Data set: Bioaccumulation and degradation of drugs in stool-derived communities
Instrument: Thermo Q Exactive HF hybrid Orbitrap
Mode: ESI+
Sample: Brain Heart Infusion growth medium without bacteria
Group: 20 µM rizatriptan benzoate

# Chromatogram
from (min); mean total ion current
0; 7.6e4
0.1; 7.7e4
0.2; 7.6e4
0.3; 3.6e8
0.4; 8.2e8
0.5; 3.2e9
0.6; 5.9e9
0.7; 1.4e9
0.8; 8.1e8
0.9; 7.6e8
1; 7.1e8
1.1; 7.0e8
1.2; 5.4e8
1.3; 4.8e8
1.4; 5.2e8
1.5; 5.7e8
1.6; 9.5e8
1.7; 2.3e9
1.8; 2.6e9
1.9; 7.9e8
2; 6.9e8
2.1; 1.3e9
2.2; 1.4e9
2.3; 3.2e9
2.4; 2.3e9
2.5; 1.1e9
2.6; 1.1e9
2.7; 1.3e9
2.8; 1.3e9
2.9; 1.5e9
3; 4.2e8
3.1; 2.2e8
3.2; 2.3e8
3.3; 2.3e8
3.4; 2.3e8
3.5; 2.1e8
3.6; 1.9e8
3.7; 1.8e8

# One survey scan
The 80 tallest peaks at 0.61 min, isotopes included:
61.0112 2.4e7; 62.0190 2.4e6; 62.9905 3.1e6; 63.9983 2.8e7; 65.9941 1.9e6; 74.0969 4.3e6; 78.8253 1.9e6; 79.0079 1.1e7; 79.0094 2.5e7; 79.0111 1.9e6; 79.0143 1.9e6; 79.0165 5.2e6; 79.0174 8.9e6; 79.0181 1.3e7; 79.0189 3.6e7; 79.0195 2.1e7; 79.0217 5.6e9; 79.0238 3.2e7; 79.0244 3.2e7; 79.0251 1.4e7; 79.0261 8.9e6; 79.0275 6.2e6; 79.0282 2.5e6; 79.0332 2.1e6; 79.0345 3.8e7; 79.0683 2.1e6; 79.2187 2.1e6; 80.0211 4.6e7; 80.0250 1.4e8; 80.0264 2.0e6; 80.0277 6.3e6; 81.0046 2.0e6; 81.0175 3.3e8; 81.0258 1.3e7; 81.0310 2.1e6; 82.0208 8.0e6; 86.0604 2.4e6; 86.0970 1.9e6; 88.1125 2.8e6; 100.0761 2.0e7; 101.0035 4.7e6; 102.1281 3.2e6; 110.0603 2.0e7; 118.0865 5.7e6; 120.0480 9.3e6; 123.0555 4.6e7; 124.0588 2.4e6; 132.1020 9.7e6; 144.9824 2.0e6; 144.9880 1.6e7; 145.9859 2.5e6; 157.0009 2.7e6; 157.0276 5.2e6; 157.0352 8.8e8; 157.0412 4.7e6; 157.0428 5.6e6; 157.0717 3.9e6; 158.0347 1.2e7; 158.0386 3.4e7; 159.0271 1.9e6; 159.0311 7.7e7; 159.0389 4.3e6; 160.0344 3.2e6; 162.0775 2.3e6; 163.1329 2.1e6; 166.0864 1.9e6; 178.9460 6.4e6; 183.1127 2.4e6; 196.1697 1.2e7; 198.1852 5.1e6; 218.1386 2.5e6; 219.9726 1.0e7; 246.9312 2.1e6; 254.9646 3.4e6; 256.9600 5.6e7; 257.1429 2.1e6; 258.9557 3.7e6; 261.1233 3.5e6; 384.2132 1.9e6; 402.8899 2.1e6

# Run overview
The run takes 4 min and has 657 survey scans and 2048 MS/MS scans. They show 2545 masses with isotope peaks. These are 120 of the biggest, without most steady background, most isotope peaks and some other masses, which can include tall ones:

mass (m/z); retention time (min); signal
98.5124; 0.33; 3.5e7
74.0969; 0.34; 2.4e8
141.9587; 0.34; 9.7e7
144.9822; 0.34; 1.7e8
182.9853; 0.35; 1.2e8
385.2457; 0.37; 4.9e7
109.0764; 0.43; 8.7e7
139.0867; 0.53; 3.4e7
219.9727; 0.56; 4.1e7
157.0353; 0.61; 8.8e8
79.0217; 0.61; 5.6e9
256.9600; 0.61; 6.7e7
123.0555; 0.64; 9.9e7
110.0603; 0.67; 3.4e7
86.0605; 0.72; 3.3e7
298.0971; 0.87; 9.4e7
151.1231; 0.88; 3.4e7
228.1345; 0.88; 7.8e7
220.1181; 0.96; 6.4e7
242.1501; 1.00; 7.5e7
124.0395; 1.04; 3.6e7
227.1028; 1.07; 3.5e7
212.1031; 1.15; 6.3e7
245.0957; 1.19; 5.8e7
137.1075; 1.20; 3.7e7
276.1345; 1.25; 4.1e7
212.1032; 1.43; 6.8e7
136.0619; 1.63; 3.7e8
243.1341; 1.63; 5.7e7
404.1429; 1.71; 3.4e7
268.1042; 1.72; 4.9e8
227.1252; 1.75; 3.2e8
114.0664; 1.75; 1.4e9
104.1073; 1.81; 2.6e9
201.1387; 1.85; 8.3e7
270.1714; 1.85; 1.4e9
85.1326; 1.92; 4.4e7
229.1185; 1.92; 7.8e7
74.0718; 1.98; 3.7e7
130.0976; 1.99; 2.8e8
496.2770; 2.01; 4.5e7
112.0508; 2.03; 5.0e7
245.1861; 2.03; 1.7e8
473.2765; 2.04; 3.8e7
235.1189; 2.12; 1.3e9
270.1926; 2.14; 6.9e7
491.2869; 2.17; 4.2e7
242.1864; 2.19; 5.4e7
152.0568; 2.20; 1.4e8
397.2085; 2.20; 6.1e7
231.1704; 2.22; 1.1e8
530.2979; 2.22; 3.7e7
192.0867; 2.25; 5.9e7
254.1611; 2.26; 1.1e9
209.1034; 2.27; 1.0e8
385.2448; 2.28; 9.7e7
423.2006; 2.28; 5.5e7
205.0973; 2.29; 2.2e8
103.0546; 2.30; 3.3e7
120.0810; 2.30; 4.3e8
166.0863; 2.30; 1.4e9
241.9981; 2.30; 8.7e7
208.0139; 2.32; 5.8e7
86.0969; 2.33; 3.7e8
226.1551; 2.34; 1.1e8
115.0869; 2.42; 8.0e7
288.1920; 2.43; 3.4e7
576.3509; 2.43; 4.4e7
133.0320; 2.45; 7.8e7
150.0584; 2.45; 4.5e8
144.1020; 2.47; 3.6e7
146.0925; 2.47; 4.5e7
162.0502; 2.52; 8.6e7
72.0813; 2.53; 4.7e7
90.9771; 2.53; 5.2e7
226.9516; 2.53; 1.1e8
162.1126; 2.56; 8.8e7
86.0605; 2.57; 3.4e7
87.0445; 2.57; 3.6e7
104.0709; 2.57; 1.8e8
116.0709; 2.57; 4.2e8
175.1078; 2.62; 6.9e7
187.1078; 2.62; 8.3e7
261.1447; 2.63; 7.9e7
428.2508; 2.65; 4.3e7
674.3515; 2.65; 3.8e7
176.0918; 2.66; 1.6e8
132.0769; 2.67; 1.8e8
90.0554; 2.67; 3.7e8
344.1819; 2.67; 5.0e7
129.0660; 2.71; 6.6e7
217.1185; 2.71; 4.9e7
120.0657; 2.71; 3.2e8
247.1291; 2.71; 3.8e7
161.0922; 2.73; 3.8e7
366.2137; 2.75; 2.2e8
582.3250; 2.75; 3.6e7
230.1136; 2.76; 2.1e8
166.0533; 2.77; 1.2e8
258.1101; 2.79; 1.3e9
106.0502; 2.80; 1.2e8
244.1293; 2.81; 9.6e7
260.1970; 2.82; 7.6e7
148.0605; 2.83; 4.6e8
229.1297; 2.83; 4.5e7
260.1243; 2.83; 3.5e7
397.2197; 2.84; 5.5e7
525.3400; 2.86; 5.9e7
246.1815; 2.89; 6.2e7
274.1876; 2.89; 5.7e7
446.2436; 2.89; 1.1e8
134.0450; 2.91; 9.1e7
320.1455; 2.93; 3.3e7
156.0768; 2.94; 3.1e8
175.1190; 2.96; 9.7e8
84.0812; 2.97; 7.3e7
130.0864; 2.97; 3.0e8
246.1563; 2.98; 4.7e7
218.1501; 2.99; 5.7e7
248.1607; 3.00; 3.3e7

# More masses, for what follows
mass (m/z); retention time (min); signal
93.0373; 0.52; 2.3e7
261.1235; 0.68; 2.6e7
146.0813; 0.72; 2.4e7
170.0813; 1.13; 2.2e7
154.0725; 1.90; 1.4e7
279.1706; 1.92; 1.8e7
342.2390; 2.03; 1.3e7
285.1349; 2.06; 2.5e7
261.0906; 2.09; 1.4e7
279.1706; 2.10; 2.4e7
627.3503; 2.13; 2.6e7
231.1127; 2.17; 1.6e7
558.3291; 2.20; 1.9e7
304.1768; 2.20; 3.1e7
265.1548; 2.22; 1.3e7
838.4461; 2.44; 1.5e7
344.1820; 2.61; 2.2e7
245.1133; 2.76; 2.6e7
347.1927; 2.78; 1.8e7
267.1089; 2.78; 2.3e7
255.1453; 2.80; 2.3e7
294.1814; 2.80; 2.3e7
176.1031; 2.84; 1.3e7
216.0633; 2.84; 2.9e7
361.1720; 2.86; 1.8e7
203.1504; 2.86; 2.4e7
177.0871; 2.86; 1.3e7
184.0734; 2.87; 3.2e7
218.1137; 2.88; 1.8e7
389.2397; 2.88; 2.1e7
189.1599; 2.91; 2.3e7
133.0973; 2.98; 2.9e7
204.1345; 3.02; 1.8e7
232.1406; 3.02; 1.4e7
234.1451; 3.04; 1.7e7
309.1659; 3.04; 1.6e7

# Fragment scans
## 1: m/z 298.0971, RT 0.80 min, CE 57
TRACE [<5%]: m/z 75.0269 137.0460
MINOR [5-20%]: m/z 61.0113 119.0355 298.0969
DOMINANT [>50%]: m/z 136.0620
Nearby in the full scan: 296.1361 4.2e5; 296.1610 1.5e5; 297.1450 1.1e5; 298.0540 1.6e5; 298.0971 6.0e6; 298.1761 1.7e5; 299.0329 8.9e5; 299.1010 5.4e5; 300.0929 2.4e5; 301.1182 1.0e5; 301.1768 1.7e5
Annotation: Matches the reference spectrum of 5'-methylthioadenosine. Formula C11H15N5O3S, ion [M+H]+, structure CSCC1OC(n2cnc3c(N)ncnc32)C(O)C1O. Compound class: 5-deoxyribonucleosides.
Fragment ions:
m/z 298.0969 C11H16N5O3S+ precursor
m/z 137.0460 C5H5N4O+ (C6H11NO2S lost)
m/z 136.0620 C5H6N5+ protonated adenine
m/z 119.0355 C5H3N4+ (C6H13NO3S lost)
m/z 75.0269 C3H7S+
m/z 61.0113 C2H5S+

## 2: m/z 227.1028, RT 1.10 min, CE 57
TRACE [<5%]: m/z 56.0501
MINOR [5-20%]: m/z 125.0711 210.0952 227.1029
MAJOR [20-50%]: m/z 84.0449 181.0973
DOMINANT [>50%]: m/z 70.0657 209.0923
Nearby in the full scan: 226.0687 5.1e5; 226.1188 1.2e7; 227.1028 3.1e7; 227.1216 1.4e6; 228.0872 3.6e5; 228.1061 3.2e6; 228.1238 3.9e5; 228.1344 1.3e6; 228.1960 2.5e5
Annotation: [M+H]+ of C10H14N2O4; a weak lead is Cyclo(Pro-Glu), O=C(O)CCC1NC(=O)C2CCCN2C1=O or something close to it. Estimated probability 0.64. Likely class: Carboxylic acids and derivatives.
Fragment ions:
m/z 227.1029 C10H15N2O4+ precursor
m/z 209.0923 C10H13N2O3+ (H2O lost)
m/z 181.0973 C9H13N2O2+ (CH2O2 lost)
m/z 125.0711 C6H9N2O+ (C4H6O3 lost)
m/z 84.0449 C4H6NO+ (C6H9NO3 lost)
m/z 70.0657 C4H8N+ (C6H7NO4 lost)

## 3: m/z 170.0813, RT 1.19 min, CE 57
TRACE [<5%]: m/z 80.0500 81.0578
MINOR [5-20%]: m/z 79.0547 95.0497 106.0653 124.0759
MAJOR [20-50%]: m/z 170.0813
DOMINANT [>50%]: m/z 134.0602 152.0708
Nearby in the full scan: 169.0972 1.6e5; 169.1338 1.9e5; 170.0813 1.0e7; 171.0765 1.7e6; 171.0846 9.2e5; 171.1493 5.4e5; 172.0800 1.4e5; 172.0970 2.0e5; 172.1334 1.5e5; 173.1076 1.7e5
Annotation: Putatively pyridoxine (C8H11NO3, [M+H]+): c1(O)c(C)ncc(CO)c1CO A positional isomer or stereoisomer could give the same spectrum. (Pyridines and derivatives).
Fragment ions:
m/z 170.0813 C8H12NO3+ precursor
m/z 152.0708 C8H10NO2+ (H2O lost)
m/z 134.0602 C8H8NO+ (2 H2O lost)
m/z 124.0759 C7H10NO+ (CH2O2 lost)
m/z 106.0653 C7H8N+ (CH2O2 + H2O lost)
m/z 95.0497 C6H7O+ (C2H5NO2 lost)
m/z 80.0500 C5H6N+ (C3H6O3 lost)
m/z 79.0547 C6H7+ (C2H5NO3 lost)

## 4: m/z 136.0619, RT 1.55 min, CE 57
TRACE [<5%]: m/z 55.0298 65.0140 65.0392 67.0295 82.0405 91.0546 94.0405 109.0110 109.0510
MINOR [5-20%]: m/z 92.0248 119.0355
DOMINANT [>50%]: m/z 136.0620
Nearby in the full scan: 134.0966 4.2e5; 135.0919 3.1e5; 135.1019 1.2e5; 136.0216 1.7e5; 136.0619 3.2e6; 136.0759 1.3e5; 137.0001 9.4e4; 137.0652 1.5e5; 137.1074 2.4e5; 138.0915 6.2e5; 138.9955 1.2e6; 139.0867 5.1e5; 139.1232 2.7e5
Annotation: Level 2: Adenine | C5H5N5 | [M+H]+ | c1nc2[nH]cnc(N)c-2n1. Belongs to Imidazopyrimidines.
Fragment ions:
m/z 136.0620 C5H6N5+ precursor
m/z 119.0355 C5H3N4+ (NH3 lost)
m/z 109.0510 C4H5N4+ (HCN lost)
m/z 94.0405 C4H4N3+ (CH2N2 lost)
m/z 92.0248 C4H2N3+ (CH4N2 lost)
m/z 67.0295 C3H3N2+ (C2H3N3 lost)
m/z 65.0140 C3HN2+ (C2H5N3 lost)
m/z 55.0298 C2H3N2+ (C3H3N3 lost)

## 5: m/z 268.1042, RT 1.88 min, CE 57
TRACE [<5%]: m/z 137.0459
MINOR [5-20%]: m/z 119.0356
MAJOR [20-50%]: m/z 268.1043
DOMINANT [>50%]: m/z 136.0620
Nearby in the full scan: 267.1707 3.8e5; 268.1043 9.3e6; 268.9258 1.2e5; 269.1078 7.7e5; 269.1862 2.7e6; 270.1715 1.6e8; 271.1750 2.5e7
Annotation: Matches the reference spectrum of Adenosine. Formula C10H13N5O4, ion [M+H]+, structure Nc1ncnc2c1ncn2C1OC(CO)C(O)C1O. (Nucleosides, nucleotides, and analogues > Purine nucleosides).
Fragment ions:
m/z 268.1043 C10H14N5O4+ precursor
m/z 137.0459 C5H5N4O+ (C5H9NO3 lost)
m/z 136.0620 C5H6N5+ protonated adenine
m/z 119.0356 C5H3N4+ (C5H11NO4 lost)

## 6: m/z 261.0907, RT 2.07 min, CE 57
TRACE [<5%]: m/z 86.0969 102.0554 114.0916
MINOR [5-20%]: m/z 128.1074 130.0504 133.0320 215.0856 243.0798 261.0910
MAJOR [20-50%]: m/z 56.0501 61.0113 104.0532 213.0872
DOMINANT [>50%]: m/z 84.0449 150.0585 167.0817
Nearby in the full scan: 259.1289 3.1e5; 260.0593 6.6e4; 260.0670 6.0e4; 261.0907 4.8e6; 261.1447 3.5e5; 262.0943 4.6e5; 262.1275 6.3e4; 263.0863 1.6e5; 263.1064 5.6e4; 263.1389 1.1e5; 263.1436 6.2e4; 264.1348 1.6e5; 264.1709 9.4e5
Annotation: Tentative: PyroGlu-Met (C10H16N2O4S, [M+H]+), CSCCC(NC(=O)C1CCC(=O)N1)C(=O)O, or a close isomer. Compound class: Organic acids and derivatives / Carboxylic acids and derivatives.
Fragment ions:
m/z 261.0910 C10H17N2O4S+ precursor
m/z 243.0798 C10H15N2O3S+ (H2O lost)
m/z 215.0856 C9H15N2O2S+ (CH2O2 lost)
m/z 213.0872 C9H13N2O4+ (CH4S lost)
m/z 167.0817 C8H11N2O2+ (C2H6O2S lost)
m/z 150.0585 C5H12NO2S+ (C5H5NO2 lost)
m/z 133.0320 C5H9O2S+ (C5H8N2O2 lost)
m/z 130.0504 C5H8NO3+ (C5H9NOS lost)
m/z 104.0532 C4H10NS+ (C6H7NO4 lost)
m/z 102.0554 C4H8NO2+ (C6H9NO2S lost)
m/z 86.0969 C5H12N+ (C5H5NO4S lost)
m/z 84.0449 C4H6NO+ (C6H11NO3S lost)

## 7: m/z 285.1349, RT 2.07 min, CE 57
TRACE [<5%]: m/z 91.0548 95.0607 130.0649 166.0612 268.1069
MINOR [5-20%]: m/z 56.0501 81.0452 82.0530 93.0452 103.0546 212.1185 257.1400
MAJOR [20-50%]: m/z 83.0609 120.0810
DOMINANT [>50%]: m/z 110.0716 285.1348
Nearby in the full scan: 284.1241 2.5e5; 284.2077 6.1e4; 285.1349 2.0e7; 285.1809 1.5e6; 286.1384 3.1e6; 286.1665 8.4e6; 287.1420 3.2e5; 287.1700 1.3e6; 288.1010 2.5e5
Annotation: [M+H]+ of C15H16N4O2; a weak lead is CYCLO(-HIS-PHE), O=C1NC(Cc2cnc[nH]2)C(=O)NC1Cc1ccccc1 or something close to it. Estimated probability 0.70. Likely class: Carboxylic acids and derivatives.
Fragment ions:
m/z 285.1348 C15H17N4O2+ precursor
m/z 257.1400 C14H17N4O+ (CO lost)
m/z 212.1185 C13H14N3+ (C2H3NO2 lost)
m/z 166.0612 C7H8N3O2+ (C8H9N lost)
m/z 120.0810 C8H10N+ (C7H7N3O2 lost)
m/z 110.0716 C5H8N3+ (C10H9NO2 lost)
m/z 103.0546 C8H7+ (C7H10N4O2 lost)
m/z 95.0607 C5H7N2+ (C10H10N2O2 lost)
m/z 93.0452 C5H5N2+ (C10H12N2O2 lost)
m/z 91.0548 C7H7+ (C8H10N4O2 lost)
m/z 83.0609 C4H7N2+
m/z 81.0452 C4H5N2+
m/z 56.0501 C3H6N+

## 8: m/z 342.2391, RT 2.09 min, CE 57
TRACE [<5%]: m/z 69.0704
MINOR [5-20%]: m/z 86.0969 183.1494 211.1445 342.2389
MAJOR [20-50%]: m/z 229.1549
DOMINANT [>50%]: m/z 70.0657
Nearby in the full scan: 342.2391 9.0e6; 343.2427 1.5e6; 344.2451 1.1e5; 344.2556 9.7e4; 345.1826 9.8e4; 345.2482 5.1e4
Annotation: [M+H]+, C17H31N3O4, N(C(=O)C1CCCN1C(=O)C(N)C(C)CC)C(C(=O)O)C(C)CC, diprotin A [level 2] No standard was run, so an isomer is possible. (Organic acids and derivatives / Carboxylic acids and derivatives).
Fragment ions:
m/z 342.2389 C17H32N3O4+ precursor
m/z 229.1549 C11H21N2O3+ (C6H11NO lost)
m/z 211.1445 C11H19N2O2+ (C6H13NO2 lost)
m/z 183.1494 C10H19N2O+ (C7H13NO3 lost)
m/z 86.0969 C5H12N+
m/z 70.0657 C4H8N+
m/z 69.0704 C5H9+

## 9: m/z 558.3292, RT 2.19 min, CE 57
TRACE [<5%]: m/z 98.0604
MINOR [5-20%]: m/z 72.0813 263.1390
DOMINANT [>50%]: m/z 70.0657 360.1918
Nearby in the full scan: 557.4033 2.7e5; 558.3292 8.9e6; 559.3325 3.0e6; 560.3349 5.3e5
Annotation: Likely CC(C)C(N)C(=O)NC(C(=O)N1CCCC1C(=O)N1CCCC1C(=O)NC(Cc1ccccc1)C(=O)O)C(C)C or a close isomer (C29H43N5O6, [M+H]+). Estimated probability 0.78. Likely class: Polypeptides.
Fragment ions:
m/z 263.1390 C14H19N2O3+
m/z 98.0604 C5H8NO+
m/z 72.0813 C4H10N+
m/z 70.0657 C4H8N+

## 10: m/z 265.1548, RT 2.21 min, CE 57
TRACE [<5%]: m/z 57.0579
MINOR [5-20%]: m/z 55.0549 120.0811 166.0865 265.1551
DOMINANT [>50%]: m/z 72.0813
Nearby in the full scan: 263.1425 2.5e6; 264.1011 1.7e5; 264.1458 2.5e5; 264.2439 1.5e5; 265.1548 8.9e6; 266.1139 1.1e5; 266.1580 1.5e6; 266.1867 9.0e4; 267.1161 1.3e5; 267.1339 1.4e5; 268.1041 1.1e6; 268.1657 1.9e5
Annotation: C14H20N2O3, seen as [M+H]+. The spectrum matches Valylphenylalanine, CC(C)C(N)C(=O)NC(Cc1ccccc1)C(=O)O (MSI level 2). Class: Organic acids and derivatives > Carboxylic acids and derivatives.
Fragment ions:
m/z 265.1551 C14H21N2O3+ precursor
m/z 166.0865 C9H12NO2+ (C5H9NO lost)
m/z 120.0811 C8H10N+ phenylalanine immonium
m/z 72.0813 C4H10N+ valine immonium
m/z 55.0549 C4H7+

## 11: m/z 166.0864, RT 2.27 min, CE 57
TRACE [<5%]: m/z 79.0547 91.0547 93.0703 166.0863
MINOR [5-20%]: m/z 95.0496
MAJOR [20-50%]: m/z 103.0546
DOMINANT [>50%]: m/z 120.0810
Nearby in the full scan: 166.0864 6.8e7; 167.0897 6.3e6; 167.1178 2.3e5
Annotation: Putatively Phenylalanine (C9H11NO2, [M+H]+): NC(Cc1ccccc1)C(=O)O. (Organic acids and derivatives / Carboxylic acids and derivatives).
Fragment ions:
m/z 166.0863 C9H12NO2+ precursor
m/z 120.0810 C8H10N+ phenylalanine immonium
m/z 103.0546 C8H7+ (CH5NO2 lost)
m/z 95.0496 C6H7O+ (C3H5NO lost)
m/z 93.0703 C7H9+ (C2H3NO2 lost)
m/z 91.0547 C7H7+ benzyl/tropylium
m/z 79.0547 C6H7+ (C3H5NO2 lost)

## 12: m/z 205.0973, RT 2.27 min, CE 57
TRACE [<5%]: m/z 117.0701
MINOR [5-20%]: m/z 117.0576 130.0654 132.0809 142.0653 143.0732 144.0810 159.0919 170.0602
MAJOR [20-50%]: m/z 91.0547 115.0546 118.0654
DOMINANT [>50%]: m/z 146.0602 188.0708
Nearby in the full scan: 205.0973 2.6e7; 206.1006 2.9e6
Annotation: Tryptophan, C11H12N2O2, [M+H]+, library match (level 2). SMILES c12ccccc1c(CC(N)C(=O)O)c[nH]2. Belongs to Indoles and derivatives.
Fragment ions:
m/z 188.0708 C11H10NO2+ (NH3 lost)
m/z 170.0602 C11H8NO+ (H2O + NH3 lost)
m/z 159.0919 C10H11N2+ tryptophan immonium
m/z 146.0602 C9H8NO+ (C2H5NO lost)
m/z 144.0810 C10H10N+ (CH3NO2 lost)
m/z 143.0732 C10H9N+•
m/z 142.0653 C10H8N+ (CH5NO2 lost)
m/z 132.0809 C9H10N+ (C2H3NO2 lost)
m/z 130.0654 C9H8N+ indolylmethyl (quinolinium)
m/z 118.0654 C8H8N+ (C3H5NO2 lost)
m/z 117.0701 C9H9+ (C2H4N2O2 lost)
m/z 117.0576 C8H7N+•
m/z 115.0546 C9H7+ (C2H6N2O2 lost)
m/z 91.0547 C7H7+ (C4H6N2O2 lost)

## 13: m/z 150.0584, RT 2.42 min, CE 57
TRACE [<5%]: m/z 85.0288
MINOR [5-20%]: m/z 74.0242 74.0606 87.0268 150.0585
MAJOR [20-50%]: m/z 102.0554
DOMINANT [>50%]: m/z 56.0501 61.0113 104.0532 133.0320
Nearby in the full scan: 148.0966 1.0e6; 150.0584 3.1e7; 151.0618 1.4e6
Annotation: [M+H]+ of Methionine (C5H11NO2S); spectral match. CSCCC(N)C(=O)O. Compound class: Organic acids and derivatives / Carboxylic acids and derivatives.
Fragment ions:
m/z 150.0585 C5H12NO2S+ precursor
m/z 133.0320 C5H9O2S+ (NH3 lost)
m/z 104.0532 C4H10NS+ (CH2O2 lost)
m/z 102.0554 C4H8NO2+ (CH4S lost)
m/z 87.0268 C4H7S+ (CH5NO2 lost)
m/z 85.0288 C4H5O2+
m/z 74.0606 C3H8NO+ (C2H4OS lost)
m/z 74.0242 C2H4NO2+ (C3H8S lost)
m/z 61.0113 C2H5S+ (C3H7NO2 lost)
m/z 56.0501 C3H6N+ (C2H6O2S lost)

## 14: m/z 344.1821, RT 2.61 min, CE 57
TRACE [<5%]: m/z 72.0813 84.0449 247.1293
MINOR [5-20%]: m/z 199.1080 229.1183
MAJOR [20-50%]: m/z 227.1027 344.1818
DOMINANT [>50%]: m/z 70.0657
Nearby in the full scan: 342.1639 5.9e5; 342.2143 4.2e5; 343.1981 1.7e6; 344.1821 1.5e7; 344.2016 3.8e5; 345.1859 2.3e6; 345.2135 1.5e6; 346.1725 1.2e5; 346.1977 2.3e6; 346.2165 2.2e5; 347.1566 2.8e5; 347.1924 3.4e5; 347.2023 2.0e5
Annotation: Likely Pro-Glu-Val, CC(C)C(NC(=O)C(CCC(=O)O)NC(=O)C1CCCN1)C(=O)O or a close isomer (C15H25N3O6, [M+H]+). Estimated probability 0.77. Likely class: Carboxylic acids and derivatives.
Fragment ions:
m/z 344.1818 C15H26N3O6+ precursor
m/z 229.1183 C10H17N2O4+ (C5H9NO2 lost)
m/z 227.1027 C10H15N2O4+ (C5H11NO2 lost)
m/z 199.1080 C9H15N2O3+ (C6H11NO3 lost)
m/z 72.0813 C4H10N+
m/z 70.0657 C4H8N+

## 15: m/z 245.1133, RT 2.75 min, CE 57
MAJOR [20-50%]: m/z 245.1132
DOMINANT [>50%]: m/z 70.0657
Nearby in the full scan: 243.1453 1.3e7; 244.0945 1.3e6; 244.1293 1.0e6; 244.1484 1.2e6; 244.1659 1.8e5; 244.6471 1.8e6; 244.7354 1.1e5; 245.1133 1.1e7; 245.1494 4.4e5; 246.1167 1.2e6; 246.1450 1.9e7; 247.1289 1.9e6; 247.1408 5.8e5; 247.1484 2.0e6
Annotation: Likely Prolylglutamic acid, O=C(O)CCC(NC(=O)C1CCCN1)C(=O)O or a close isomer (C10H16N2O5, [M+H]+). Estimated probability 0.75. Likely class: Carboxylic acids and derivatives.
Fragment ions:
m/z 245.1132 C10H17N2O5+ precursor
m/z 70.0657 C4H8N+ (C6H9NO5 lost)

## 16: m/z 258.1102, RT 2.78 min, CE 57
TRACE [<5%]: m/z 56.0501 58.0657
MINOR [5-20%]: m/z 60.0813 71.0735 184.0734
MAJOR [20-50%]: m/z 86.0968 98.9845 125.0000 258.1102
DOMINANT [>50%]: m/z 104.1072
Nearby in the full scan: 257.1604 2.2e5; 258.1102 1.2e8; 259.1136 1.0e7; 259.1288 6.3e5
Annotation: [M+H]+ of Glycero-3-phosphocholine (C8H20NO6P); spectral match. C[N+](C)(C)CCOP(=O)([O-])OCC(O)CO. Class: Lipids and lipid-like molecules / Glycerophospholipids.
Fragment ions:
m/z 258.1102 C8H21NO6P+ precursor
m/z 184.0734 C5H15NO4P+ (C3H6O2 lost)
m/z 125.0000 C2H6O4P+ (C6H15NO2 lost)
m/z 104.1072 C5H14NO+ (C3H7O5P lost)
m/z 98.9845 H4O4P+ (C8H17NO2 lost)
m/z 86.0968 C5H12N+ (C3H9O6P lost)
m/z 60.0813 C3H10N+ (C5H11O6P lost)
m/z 58.0657 C3H8N+
m/z 56.0501 C3H6N+

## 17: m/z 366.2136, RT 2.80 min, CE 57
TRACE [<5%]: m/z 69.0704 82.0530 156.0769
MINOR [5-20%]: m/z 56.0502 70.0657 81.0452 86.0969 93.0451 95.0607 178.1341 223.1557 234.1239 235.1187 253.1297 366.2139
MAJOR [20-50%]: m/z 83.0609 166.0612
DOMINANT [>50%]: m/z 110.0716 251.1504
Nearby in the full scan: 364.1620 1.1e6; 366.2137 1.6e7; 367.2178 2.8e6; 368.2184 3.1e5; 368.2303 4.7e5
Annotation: [M+H]+ of C17H27N5O4; a weak lead is CC(C)CC(N)C(=O)NC(Cc1cnc[nH]1)C(=O)N1CCCC1C(=O)O or something close to it. Estimated probability 0.52.
Fragment ions:
m/z 366.2139 C17H28N5O4+ precursor
m/z 253.1297 C11H17N4O3+ (C6H11NO lost)
m/z 251.1504 C12H19N4O2+ (C5H9NO2 lost)
m/z 234.1239 C12H16N3O2+ (C5H12N2O2 lost)
m/z 223.1557 C11H19N4O+ (C6H9NO3 lost)
m/z 178.1341 C10H16N3+ (C7H12N2O4 lost)
m/z 166.0612 C7H8N3O2+
m/z 156.0769 C6H10N3O2+
m/z 110.0716 C5H8N3+
m/z 95.0607 C5H7N2+
m/z 93.0451 C5H5N2+
m/z 86.0969 C5H12N+
m/z 83.0609 C4H7N2+
m/z 81.0452 C4H5N2+
m/z 70.0657 C4H8N+
m/z 56.0502 C3H6N+
Ranked candidates for C17H27N5O4 [M+H]+:
CC(C)CC(N)C(=O)NC(Cc1cnc[nH]1)C(=O)N1CCCC1C(=O)O 0.39
CCC(C)C(N)C(=O)NC(Cc1cnc[nH]1)C(=O)N1CCCC1C(=O)O 0.17
other 0.44

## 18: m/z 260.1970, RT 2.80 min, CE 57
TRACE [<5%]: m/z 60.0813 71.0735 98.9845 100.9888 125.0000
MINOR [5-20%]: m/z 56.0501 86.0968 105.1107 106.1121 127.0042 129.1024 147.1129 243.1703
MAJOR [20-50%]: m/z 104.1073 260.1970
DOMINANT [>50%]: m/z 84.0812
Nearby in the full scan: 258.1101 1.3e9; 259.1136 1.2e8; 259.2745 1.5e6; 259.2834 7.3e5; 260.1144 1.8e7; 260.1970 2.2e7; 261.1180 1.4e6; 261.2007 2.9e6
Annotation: Tentative: H-Lys-Leu-OH (C12H25N3O3, [M+H]+), CC(C)CC(NC(=O)C(N)CCCCN)C(=O)O, or a close isomer. Compound class: Carboxylic acids and derivatives.
Fragment ions:
m/z 260.1970 C12H26N3O3+ precursor
m/z 243.1703 C12H23N2O3+ (NH3 lost)
m/z 147.1129 C6H15N2O2+ (C6H11NO lost)
m/z 129.1024 C6H13N2O+ (C6H13NO2 lost)
m/z 86.0968 C5H12N+ (C7H14N2O3 lost)
m/z 84.0812 C5H10N+ (C7H16N2O3 lost)
m/z 56.0501 C3H6N+

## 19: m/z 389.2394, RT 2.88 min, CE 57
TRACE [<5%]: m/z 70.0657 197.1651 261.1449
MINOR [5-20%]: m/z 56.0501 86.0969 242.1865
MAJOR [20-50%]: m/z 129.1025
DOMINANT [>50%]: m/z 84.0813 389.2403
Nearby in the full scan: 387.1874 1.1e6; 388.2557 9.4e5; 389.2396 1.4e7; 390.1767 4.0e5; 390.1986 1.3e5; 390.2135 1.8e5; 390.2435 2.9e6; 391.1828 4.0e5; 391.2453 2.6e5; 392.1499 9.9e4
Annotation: [M+H]+ of C17H32N4O6; a weak lead is Lys-Ile-Glu, CCC(C)C(NC(=O)C(N)CCCCN)C(=O)NC(CCC(=O)O)C(=O)O or something close to it. Estimated probability 0.51. Likely class: Polypeptides.
Fragment ions:
m/z 389.2403 C17H33N4O6+ precursor
m/z 261.1449 C11H21N2O5+ (C6H12N2O lost)
m/z 242.1865 C12H24N3O2+ (C5H9NO4 lost)
m/z 197.1651 C11H21N2O+ (C6H12N2O5 lost)
m/z 129.1025 C6H13N2O+
m/z 86.0969 C5H12N+
m/z 84.0813 C5H10N+
m/z 56.0501 C3H6N+
Ranked candidates for C17H32N4O6 [M+H]+:
Lys-Ile-Glu, CCC(C)C(NC(=O)C(N)CCCCN)C(=O)NC(CCC(=O)O)C(=O)O 0.30
Lys-Leu-Glu, CC(C)CC(NC(=O)C(N)CCCCN)C(=O)NC(CCC(=O)O)C(=O)O 0.11
other 0.59

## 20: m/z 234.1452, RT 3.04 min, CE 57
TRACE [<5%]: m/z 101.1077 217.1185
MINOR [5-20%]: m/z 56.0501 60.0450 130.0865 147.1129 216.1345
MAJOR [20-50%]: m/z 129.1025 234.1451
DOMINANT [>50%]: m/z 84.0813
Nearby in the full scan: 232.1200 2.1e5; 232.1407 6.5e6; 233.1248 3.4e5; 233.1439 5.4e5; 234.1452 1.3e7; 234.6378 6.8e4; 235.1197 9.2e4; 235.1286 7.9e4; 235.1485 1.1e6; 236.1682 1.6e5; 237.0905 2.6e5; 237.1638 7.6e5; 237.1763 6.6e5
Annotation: Likely Seryl-lysine, NCCCCC(NC(=O)C(N)CO)C(=O)O or a close isomer (C9H19N3O4, [M+H]+). Estimated probability 0.78. Likely class: Carboxylic acids and derivatives.
Fragment ions:
m/z 234.1451 C9H20N3O4+ precursor
m/z 216.1345 C9H18N3O3+ (H2O lost)
m/z 147.1129 C6H15N2O2+ (C3H5NO2 lost)
m/z 130.0865 C6H12NO2+ (C3H8N2O2 lost)
m/z 129.1025 C6H13N2O+ (C3H7NO3 lost)
m/z 101.1077 C5H13N2+ (C4H7NO4 lost)
m/z 84.0813 C5H10N+ (C4H10N2O4 lost)
m/z 60.0450 C2H6NO+ (C7H14N2O3 lost)
m/z 56.0501 C3H6N+ (C6H14N2O4 lost)

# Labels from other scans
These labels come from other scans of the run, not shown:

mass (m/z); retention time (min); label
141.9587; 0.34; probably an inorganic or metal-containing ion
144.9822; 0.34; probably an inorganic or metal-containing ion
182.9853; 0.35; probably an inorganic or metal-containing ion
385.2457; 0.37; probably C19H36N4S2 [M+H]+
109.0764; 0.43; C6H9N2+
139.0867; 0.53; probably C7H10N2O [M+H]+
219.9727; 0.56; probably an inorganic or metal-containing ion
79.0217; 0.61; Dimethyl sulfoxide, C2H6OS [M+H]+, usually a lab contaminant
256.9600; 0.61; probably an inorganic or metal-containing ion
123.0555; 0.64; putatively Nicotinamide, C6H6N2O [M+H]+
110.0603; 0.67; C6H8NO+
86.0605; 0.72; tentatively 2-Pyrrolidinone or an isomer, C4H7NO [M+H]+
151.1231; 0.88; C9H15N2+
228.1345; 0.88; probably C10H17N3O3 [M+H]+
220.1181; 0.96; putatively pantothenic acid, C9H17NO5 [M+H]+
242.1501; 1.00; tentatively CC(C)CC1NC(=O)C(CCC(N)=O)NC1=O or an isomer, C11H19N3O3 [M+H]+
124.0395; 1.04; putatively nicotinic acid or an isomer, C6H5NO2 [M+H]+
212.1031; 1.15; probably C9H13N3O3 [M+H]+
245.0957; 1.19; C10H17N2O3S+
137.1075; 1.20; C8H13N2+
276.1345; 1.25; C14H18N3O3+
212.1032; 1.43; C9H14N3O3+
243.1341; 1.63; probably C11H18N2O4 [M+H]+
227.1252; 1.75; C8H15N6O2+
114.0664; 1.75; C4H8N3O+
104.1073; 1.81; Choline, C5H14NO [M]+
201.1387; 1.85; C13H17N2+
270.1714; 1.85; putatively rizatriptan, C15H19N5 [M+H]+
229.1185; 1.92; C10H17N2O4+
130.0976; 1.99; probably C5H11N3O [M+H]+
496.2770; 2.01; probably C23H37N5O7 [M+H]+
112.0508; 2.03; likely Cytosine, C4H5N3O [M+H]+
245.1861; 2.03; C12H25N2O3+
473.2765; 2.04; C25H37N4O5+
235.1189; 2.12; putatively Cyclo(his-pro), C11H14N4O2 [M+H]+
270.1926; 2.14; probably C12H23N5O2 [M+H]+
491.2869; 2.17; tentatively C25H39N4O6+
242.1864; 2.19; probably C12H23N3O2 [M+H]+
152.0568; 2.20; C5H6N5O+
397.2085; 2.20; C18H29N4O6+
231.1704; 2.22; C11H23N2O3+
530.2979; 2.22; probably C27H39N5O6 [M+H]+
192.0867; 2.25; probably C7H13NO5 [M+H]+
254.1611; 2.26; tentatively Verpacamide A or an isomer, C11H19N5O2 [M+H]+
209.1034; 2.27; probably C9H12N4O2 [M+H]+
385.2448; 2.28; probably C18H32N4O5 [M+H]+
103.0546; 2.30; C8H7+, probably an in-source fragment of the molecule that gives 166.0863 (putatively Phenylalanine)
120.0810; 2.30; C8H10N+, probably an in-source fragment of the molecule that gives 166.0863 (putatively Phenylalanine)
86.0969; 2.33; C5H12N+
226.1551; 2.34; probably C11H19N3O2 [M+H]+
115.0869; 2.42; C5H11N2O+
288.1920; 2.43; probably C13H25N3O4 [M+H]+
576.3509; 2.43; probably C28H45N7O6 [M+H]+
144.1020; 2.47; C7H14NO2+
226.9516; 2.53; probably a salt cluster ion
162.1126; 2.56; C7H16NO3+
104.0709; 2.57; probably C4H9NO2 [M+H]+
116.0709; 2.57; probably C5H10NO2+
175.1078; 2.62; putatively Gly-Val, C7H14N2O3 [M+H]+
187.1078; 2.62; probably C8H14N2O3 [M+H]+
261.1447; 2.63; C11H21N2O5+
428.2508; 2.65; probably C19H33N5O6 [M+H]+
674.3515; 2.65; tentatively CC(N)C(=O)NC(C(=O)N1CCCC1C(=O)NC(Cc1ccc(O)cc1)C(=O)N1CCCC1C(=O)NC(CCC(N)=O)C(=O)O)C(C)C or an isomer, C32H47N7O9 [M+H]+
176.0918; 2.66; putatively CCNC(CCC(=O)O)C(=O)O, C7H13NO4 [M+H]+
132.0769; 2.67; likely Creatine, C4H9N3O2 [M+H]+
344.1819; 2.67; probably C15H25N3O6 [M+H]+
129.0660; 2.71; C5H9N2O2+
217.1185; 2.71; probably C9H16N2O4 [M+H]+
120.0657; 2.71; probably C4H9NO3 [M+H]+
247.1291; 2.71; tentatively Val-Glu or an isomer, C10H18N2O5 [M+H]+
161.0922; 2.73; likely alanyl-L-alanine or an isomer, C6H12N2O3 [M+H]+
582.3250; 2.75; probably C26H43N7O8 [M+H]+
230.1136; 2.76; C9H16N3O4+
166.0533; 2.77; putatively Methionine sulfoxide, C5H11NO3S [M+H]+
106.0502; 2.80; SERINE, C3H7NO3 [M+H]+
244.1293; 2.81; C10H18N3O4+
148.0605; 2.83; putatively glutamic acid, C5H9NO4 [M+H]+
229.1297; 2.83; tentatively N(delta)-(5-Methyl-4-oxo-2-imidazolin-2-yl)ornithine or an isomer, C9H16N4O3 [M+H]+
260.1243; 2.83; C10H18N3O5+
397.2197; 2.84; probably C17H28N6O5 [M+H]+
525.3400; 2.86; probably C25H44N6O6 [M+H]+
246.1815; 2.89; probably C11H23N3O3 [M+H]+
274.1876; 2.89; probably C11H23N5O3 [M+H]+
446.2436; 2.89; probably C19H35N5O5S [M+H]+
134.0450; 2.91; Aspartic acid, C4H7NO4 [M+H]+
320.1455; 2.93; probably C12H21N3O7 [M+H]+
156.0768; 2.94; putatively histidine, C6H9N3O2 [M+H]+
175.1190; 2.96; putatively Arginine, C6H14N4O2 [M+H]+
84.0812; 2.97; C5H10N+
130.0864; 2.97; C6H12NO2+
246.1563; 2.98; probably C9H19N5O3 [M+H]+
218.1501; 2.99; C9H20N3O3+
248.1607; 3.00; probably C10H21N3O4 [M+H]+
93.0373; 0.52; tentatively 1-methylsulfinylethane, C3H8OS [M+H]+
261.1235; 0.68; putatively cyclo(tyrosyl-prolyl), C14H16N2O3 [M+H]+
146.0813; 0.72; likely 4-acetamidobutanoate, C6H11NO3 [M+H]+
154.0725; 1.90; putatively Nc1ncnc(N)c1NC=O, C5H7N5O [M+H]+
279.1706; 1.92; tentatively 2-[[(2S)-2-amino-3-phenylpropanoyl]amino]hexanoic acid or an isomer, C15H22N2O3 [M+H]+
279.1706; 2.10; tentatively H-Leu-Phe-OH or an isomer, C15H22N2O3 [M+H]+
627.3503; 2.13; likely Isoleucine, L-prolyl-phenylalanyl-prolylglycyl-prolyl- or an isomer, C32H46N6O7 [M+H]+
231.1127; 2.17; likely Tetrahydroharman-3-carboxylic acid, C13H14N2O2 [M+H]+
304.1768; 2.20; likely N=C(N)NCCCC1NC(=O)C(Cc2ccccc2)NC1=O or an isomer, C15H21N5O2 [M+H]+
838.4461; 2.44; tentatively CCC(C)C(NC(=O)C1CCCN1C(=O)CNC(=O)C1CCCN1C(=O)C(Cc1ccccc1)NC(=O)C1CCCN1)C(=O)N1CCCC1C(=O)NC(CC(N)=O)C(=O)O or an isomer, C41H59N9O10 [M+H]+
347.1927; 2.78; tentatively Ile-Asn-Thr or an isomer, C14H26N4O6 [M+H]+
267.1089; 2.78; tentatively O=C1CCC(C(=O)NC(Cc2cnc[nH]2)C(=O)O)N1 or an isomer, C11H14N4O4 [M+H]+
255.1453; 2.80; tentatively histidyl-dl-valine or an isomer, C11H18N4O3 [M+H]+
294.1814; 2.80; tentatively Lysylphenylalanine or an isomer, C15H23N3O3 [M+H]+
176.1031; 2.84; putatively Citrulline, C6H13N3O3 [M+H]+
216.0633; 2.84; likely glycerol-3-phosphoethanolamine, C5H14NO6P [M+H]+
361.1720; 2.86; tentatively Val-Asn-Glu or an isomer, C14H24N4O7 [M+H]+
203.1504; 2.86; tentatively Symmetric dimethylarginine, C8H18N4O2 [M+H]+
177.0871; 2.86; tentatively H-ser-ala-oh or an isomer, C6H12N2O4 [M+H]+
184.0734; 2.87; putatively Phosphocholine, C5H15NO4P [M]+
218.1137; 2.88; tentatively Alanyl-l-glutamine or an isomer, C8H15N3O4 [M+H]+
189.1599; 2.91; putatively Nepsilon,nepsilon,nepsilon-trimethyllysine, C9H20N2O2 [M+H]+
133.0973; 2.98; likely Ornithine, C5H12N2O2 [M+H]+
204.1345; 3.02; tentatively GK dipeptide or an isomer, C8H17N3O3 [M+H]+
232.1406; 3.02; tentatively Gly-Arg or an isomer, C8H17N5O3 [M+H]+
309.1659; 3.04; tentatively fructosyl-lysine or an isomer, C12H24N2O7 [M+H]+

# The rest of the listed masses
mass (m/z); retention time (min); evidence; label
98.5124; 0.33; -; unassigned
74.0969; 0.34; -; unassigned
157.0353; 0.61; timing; probably [2M+H]+ of the molecule that gives 79.0217 (Dimethyl sulfoxide), usually a lab contaminant
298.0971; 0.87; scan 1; putatively 5'-methylthioadenosine, C11H15N5O3S [M+H]+
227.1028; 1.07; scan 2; tentatively Cyclo(Pro-Glu) or an isomer, C10H14N2O4 [M+H]+
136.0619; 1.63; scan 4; putatively Adenine, C5H5N5 [M+H]+
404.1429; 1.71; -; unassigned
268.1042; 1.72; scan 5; putatively Adenosine, C10H13N5O4 [M+H]+
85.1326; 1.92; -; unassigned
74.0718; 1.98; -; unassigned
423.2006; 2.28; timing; probably [M+K]+ of the molecule that gives 385.2448 (C18H32N4O5)
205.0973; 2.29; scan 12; putatively Tryptophan, C11H12N2O2 [M+H]+
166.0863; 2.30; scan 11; putatively Phenylalanine, C9H11NO2 [M+H]+
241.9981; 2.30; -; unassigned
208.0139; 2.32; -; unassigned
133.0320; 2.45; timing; probably [M+H-NH3]+ of the molecule that gives 150.0584 (putatively Methionine)
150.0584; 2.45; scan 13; putatively Methionine, C5H11NO2S [M+H]+
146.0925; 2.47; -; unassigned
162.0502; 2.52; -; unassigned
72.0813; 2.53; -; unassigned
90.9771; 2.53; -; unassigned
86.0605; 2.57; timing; probably [M+H-H2O]+ of the molecule that gives 104.0709 (C4H9NO2)
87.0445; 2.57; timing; probably [M+H-NH3]+ of the molecule that gives 104.0709 (C4H9NO2)
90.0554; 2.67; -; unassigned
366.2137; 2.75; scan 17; tentatively CC(C)CC(N)C(=O)NC(Cc1cnc[nH]1)C(=O)N1CCCC1C(=O)O or an isomer, C17H27N5O4 [M+H]+
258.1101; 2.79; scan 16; putatively Glycero-3-phosphocholine, C8H20NO6P [M+H]+
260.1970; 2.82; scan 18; tentatively H-Lys-Leu-OH or an isomer, C12H25N3O3 [M+H]+
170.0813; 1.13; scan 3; putatively pyridoxine, C8H11NO3 [M+H]+
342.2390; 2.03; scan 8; putatively diprotin A or an isomer, C17H31N3O4 [M+H]+
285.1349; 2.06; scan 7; tentatively CYCLO(-HIS-PHE) or an isomer, C15H16N4O2 [M+H]+
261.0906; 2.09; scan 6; tentatively PyroGlu-Met or an isomer, C10H16N2O4S [M+H]+
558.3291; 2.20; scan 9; likely CC(C)C(N)C(=O)NC(C(=O)N1CCCC1C(=O)N1CCCC1C(=O)NC(Cc1ccccc1)C(=O)O)C(C)C or an isomer, C29H43N5O6 [M+H]+
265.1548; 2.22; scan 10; putatively Valylphenylalanine, C14H20N2O3 [M+H]+
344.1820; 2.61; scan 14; likely Pro-Glu-Val or an isomer, C15H25N3O6 [M+H]+
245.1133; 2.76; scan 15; likely Prolylglutamic acid or an isomer, C10H16N2O5 [M+H]+
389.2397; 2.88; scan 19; tentatively Lys-Ile-Glu or an isomer, C17H32N4O6 [M+H]+
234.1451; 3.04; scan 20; likely Seryl-lysine or an isomer, C9H19N3O4 [M+H]+

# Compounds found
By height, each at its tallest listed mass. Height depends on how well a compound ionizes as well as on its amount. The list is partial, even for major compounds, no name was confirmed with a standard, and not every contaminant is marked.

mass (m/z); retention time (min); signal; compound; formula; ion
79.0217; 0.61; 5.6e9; Dimethyl sulfoxide, usually a lab contaminant; C2H6OS; [M+H]+
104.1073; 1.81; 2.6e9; Choline; C5H14NO; [M]+
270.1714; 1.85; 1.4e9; putatively rizatriptan; C15H19N5; [M+H]+
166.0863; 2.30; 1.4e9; putatively Phenylalanine; C9H11NO2; [M+H]+
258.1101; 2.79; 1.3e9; putatively Glycero-3-phosphocholine; C8H20NO6P; [M+H]+
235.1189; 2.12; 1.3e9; putatively Cyclo(his-pro); C11H14N4O2; [M+H]+
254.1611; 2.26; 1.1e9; tentatively Verpacamide A or an isomer; C11H19N5O2; [M+H]+
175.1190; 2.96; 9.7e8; putatively Arginine; C6H14N4O2; [M+H]+
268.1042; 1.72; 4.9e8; putatively Adenosine; C10H13N5O4; [M+H]+
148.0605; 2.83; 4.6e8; putatively glutamic acid; C5H9NO4; [M+H]+
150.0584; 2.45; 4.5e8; putatively Methionine; C5H11NO2S; [M+H]+
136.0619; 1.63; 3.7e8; putatively Adenine; C5H5N5; [M+H]+
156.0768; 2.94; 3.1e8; putatively histidine; C6H9N3O2; [M+H]+
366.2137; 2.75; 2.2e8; tentatively CC(C)CC(N)C(=O)NC(Cc1cnc[nH]1)C(=O)N1CCCC1C(=O)O or an isomer; C17H27N5O4; [M+H]+
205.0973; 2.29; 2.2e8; putatively Tryptophan; C11H12N2O2; [M+H]+
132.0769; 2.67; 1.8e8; likely Creatine; C4H9N3O2; [M+H]+
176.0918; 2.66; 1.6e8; putatively CCNC(CCC(=O)O)C(=O)O; C7H13NO4; [M+H]+
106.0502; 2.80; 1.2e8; SERINE; C3H7NO3; [M+H]+
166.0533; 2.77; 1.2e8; putatively Methionine sulfoxide; C5H11NO3S; [M+H]+
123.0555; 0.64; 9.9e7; putatively Nicotinamide; C6H6N2O; [M+H]+
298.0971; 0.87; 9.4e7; putatively 5'-methylthioadenosine; C11H15N5O3S; [M+H]+
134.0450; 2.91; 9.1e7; Aspartic acid; C4H7NO4; [M+H]+
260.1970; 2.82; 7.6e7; tentatively H-Lys-Leu-OH or an isomer; C12H25N3O3; [M+H]+
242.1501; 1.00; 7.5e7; tentatively CC(C)CC1NC(=O)C(CCC(N)=O)NC1=O or an isomer; C11H19N3O3; [M+H]+
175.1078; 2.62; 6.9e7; putatively Gly-Val; C7H14N2O3; [M+H]+
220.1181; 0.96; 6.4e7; putatively pantothenic acid; C9H17NO5; [M+H]+
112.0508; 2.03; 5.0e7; likely Cytosine; C4H5N3O; [M+H]+
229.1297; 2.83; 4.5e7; tentatively N(delta)-(5-Methyl-4-oxo-2-imidazolin-2-yl)ornithine or an isomer; C9H16N4O3; [M+H]+
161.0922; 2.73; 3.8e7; likely alanyl-L-alanine or an isomer; C6H12N2O3; [M+H]+
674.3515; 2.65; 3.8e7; tentatively CC(N)C(=O)NC(C(=O)N1CCCC1C(=O)NC(Cc1ccc(O)cc1)C(=O)N1CCCC1C(=O)NC(CCC(N)=O)C(=O)O)C(C)C or an isomer; C32H47N7O9; [M+H]+
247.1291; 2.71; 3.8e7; tentatively Val-Glu or an isomer; C10H18N2O5; [M+H]+
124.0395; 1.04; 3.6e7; putatively nicotinic acid or an isomer; C6H5NO2; [M+H]+
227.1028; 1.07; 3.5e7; tentatively Cyclo(Pro-Glu) or an isomer; C10H14N2O4; [M+H]+
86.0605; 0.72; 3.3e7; tentatively 2-Pyrrolidinone or an isomer; C4H7NO; [M+H]+
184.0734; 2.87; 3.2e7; putatively Phosphocholine; C5H15NO4P; [M]+
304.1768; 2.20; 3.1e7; likely N=C(N)NCCCC1NC(=O)C(Cc2ccccc2)NC1=O or an isomer; C15H21N5O2; [M+H]+
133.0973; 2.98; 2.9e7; likely Ornithine; C5H12N2O2; [M+H]+
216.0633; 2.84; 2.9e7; likely glycerol-3-phosphoethanolamine; C5H14NO6P; [M+H]+
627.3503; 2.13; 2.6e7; likely Isoleucine, L-prolyl-phenylalanyl-prolylglycyl-prolyl- or an isomer; C32H46N6O7; [M+H]+
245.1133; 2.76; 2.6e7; likely Prolylglutamic acid or an isomer; C10H16N2O5; [M+H]+
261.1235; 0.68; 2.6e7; putatively cyclo(tyrosyl-prolyl); C14H16N2O3; [M+H]+
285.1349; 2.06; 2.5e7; tentatively CYCLO(-HIS-PHE) or an isomer; C15H16N4O2; [M+H]+
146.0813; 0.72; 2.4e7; likely 4-acetamidobutanoate; C6H11NO3; [M+H]+
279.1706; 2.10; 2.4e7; tentatively H-Leu-Phe-OH or an isomer; C15H22N2O3; [M+H]+
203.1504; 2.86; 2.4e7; tentatively Symmetric dimethylarginine; C8H18N4O2; [M+H]+
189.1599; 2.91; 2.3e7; putatively Nepsilon,nepsilon,nepsilon-trimethyllysine; C9H20N2O2; [M+H]+
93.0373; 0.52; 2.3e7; tentatively 1-methylsulfinylethane; C3H8OS; [M+H]+
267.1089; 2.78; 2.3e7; tentatively O=C1CCC(C(=O)NC(Cc2cnc[nH]2)C(=O)O)N1 or an isomer; C11H14N4O4; [M+H]+
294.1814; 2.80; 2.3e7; tentatively Lysylphenylalanine or an isomer; C15H23N3O3; [M+H]+
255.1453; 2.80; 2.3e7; tentatively histidyl-dl-valine or an isomer; C11H18N4O3; [M+H]+
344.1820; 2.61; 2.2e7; likely Pro-Glu-Val or an isomer; C15H25N3O6; [M+H]+
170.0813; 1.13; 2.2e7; putatively pyridoxine; C8H11NO3; [M+H]+
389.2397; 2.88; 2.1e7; tentatively Lys-Ile-Glu or an isomer; C17H32N4O6; [M+H]+
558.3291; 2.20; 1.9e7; likely CC(C)C(N)C(=O)NC(C(=O)N1CCCC1C(=O)N1CCCC1C(=O)NC(Cc1ccccc1)C(=O)O)C(C)C or an isomer; C29H43N5O6; [M+H]+
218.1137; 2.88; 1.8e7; tentatively Alanyl-l-glutamine or an isomer; C8H15N3O4; [M+H]+
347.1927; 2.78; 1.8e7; tentatively Ile-Asn-Thr or an isomer; C14H26N4O6; [M+H]+
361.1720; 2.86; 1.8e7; tentatively Val-Asn-Glu or an isomer; C14H24N4O7; [M+H]+
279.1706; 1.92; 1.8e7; tentatively 2-[[(2S)-2-amino-3-phenylpropanoyl]amino]hexanoic acid or an isomer; C15H22N2O3; [M+H]+
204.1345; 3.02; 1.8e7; tentatively GK dipeptide or an isomer; C8H17N3O3; [M+H]+
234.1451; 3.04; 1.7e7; likely Seryl-lysine or an isomer; C9H19N3O4; [M+H]+
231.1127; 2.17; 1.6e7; likely Tetrahydroharman-3-carboxylic acid; C13H14N2O2; [M+H]+
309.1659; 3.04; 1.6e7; tentatively fructosyl-lysine or an isomer; C12H24N2O7; [M+H]+
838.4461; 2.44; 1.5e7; tentatively CCC(C)C(NC(=O)C1CCCN1C(=O)CNC(=O)C1CCCN1C(=O)C(Cc1ccccc1)NC(=O)C1CCCN1)C(=O)N1CCCC1C(=O)NC(CC(N)=O)C(=O)O or an isomer; C41H59N9O10; [M+H]+
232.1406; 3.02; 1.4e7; tentatively Gly-Arg or an isomer; C8H17N5O3; [M+H]+
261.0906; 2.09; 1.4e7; tentatively PyroGlu-Met or an isomer; C10H16N2O4S; [M+H]+
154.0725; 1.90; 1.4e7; putatively Nc1ncnc(N)c1NC=O; C5H7N5O; [M+H]+
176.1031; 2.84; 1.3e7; putatively Citrulline; C6H13N3O3; [M+H]+
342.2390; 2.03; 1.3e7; putatively diprotin A or an isomer; C17H31N3O4; [M+H]+
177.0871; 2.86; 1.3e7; tentatively H-ser-ala-oh or an isomer; C6H12N2O4; [M+H]+
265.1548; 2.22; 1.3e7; putatively Valylphenylalanine; C14H20N2O3; [M+H]+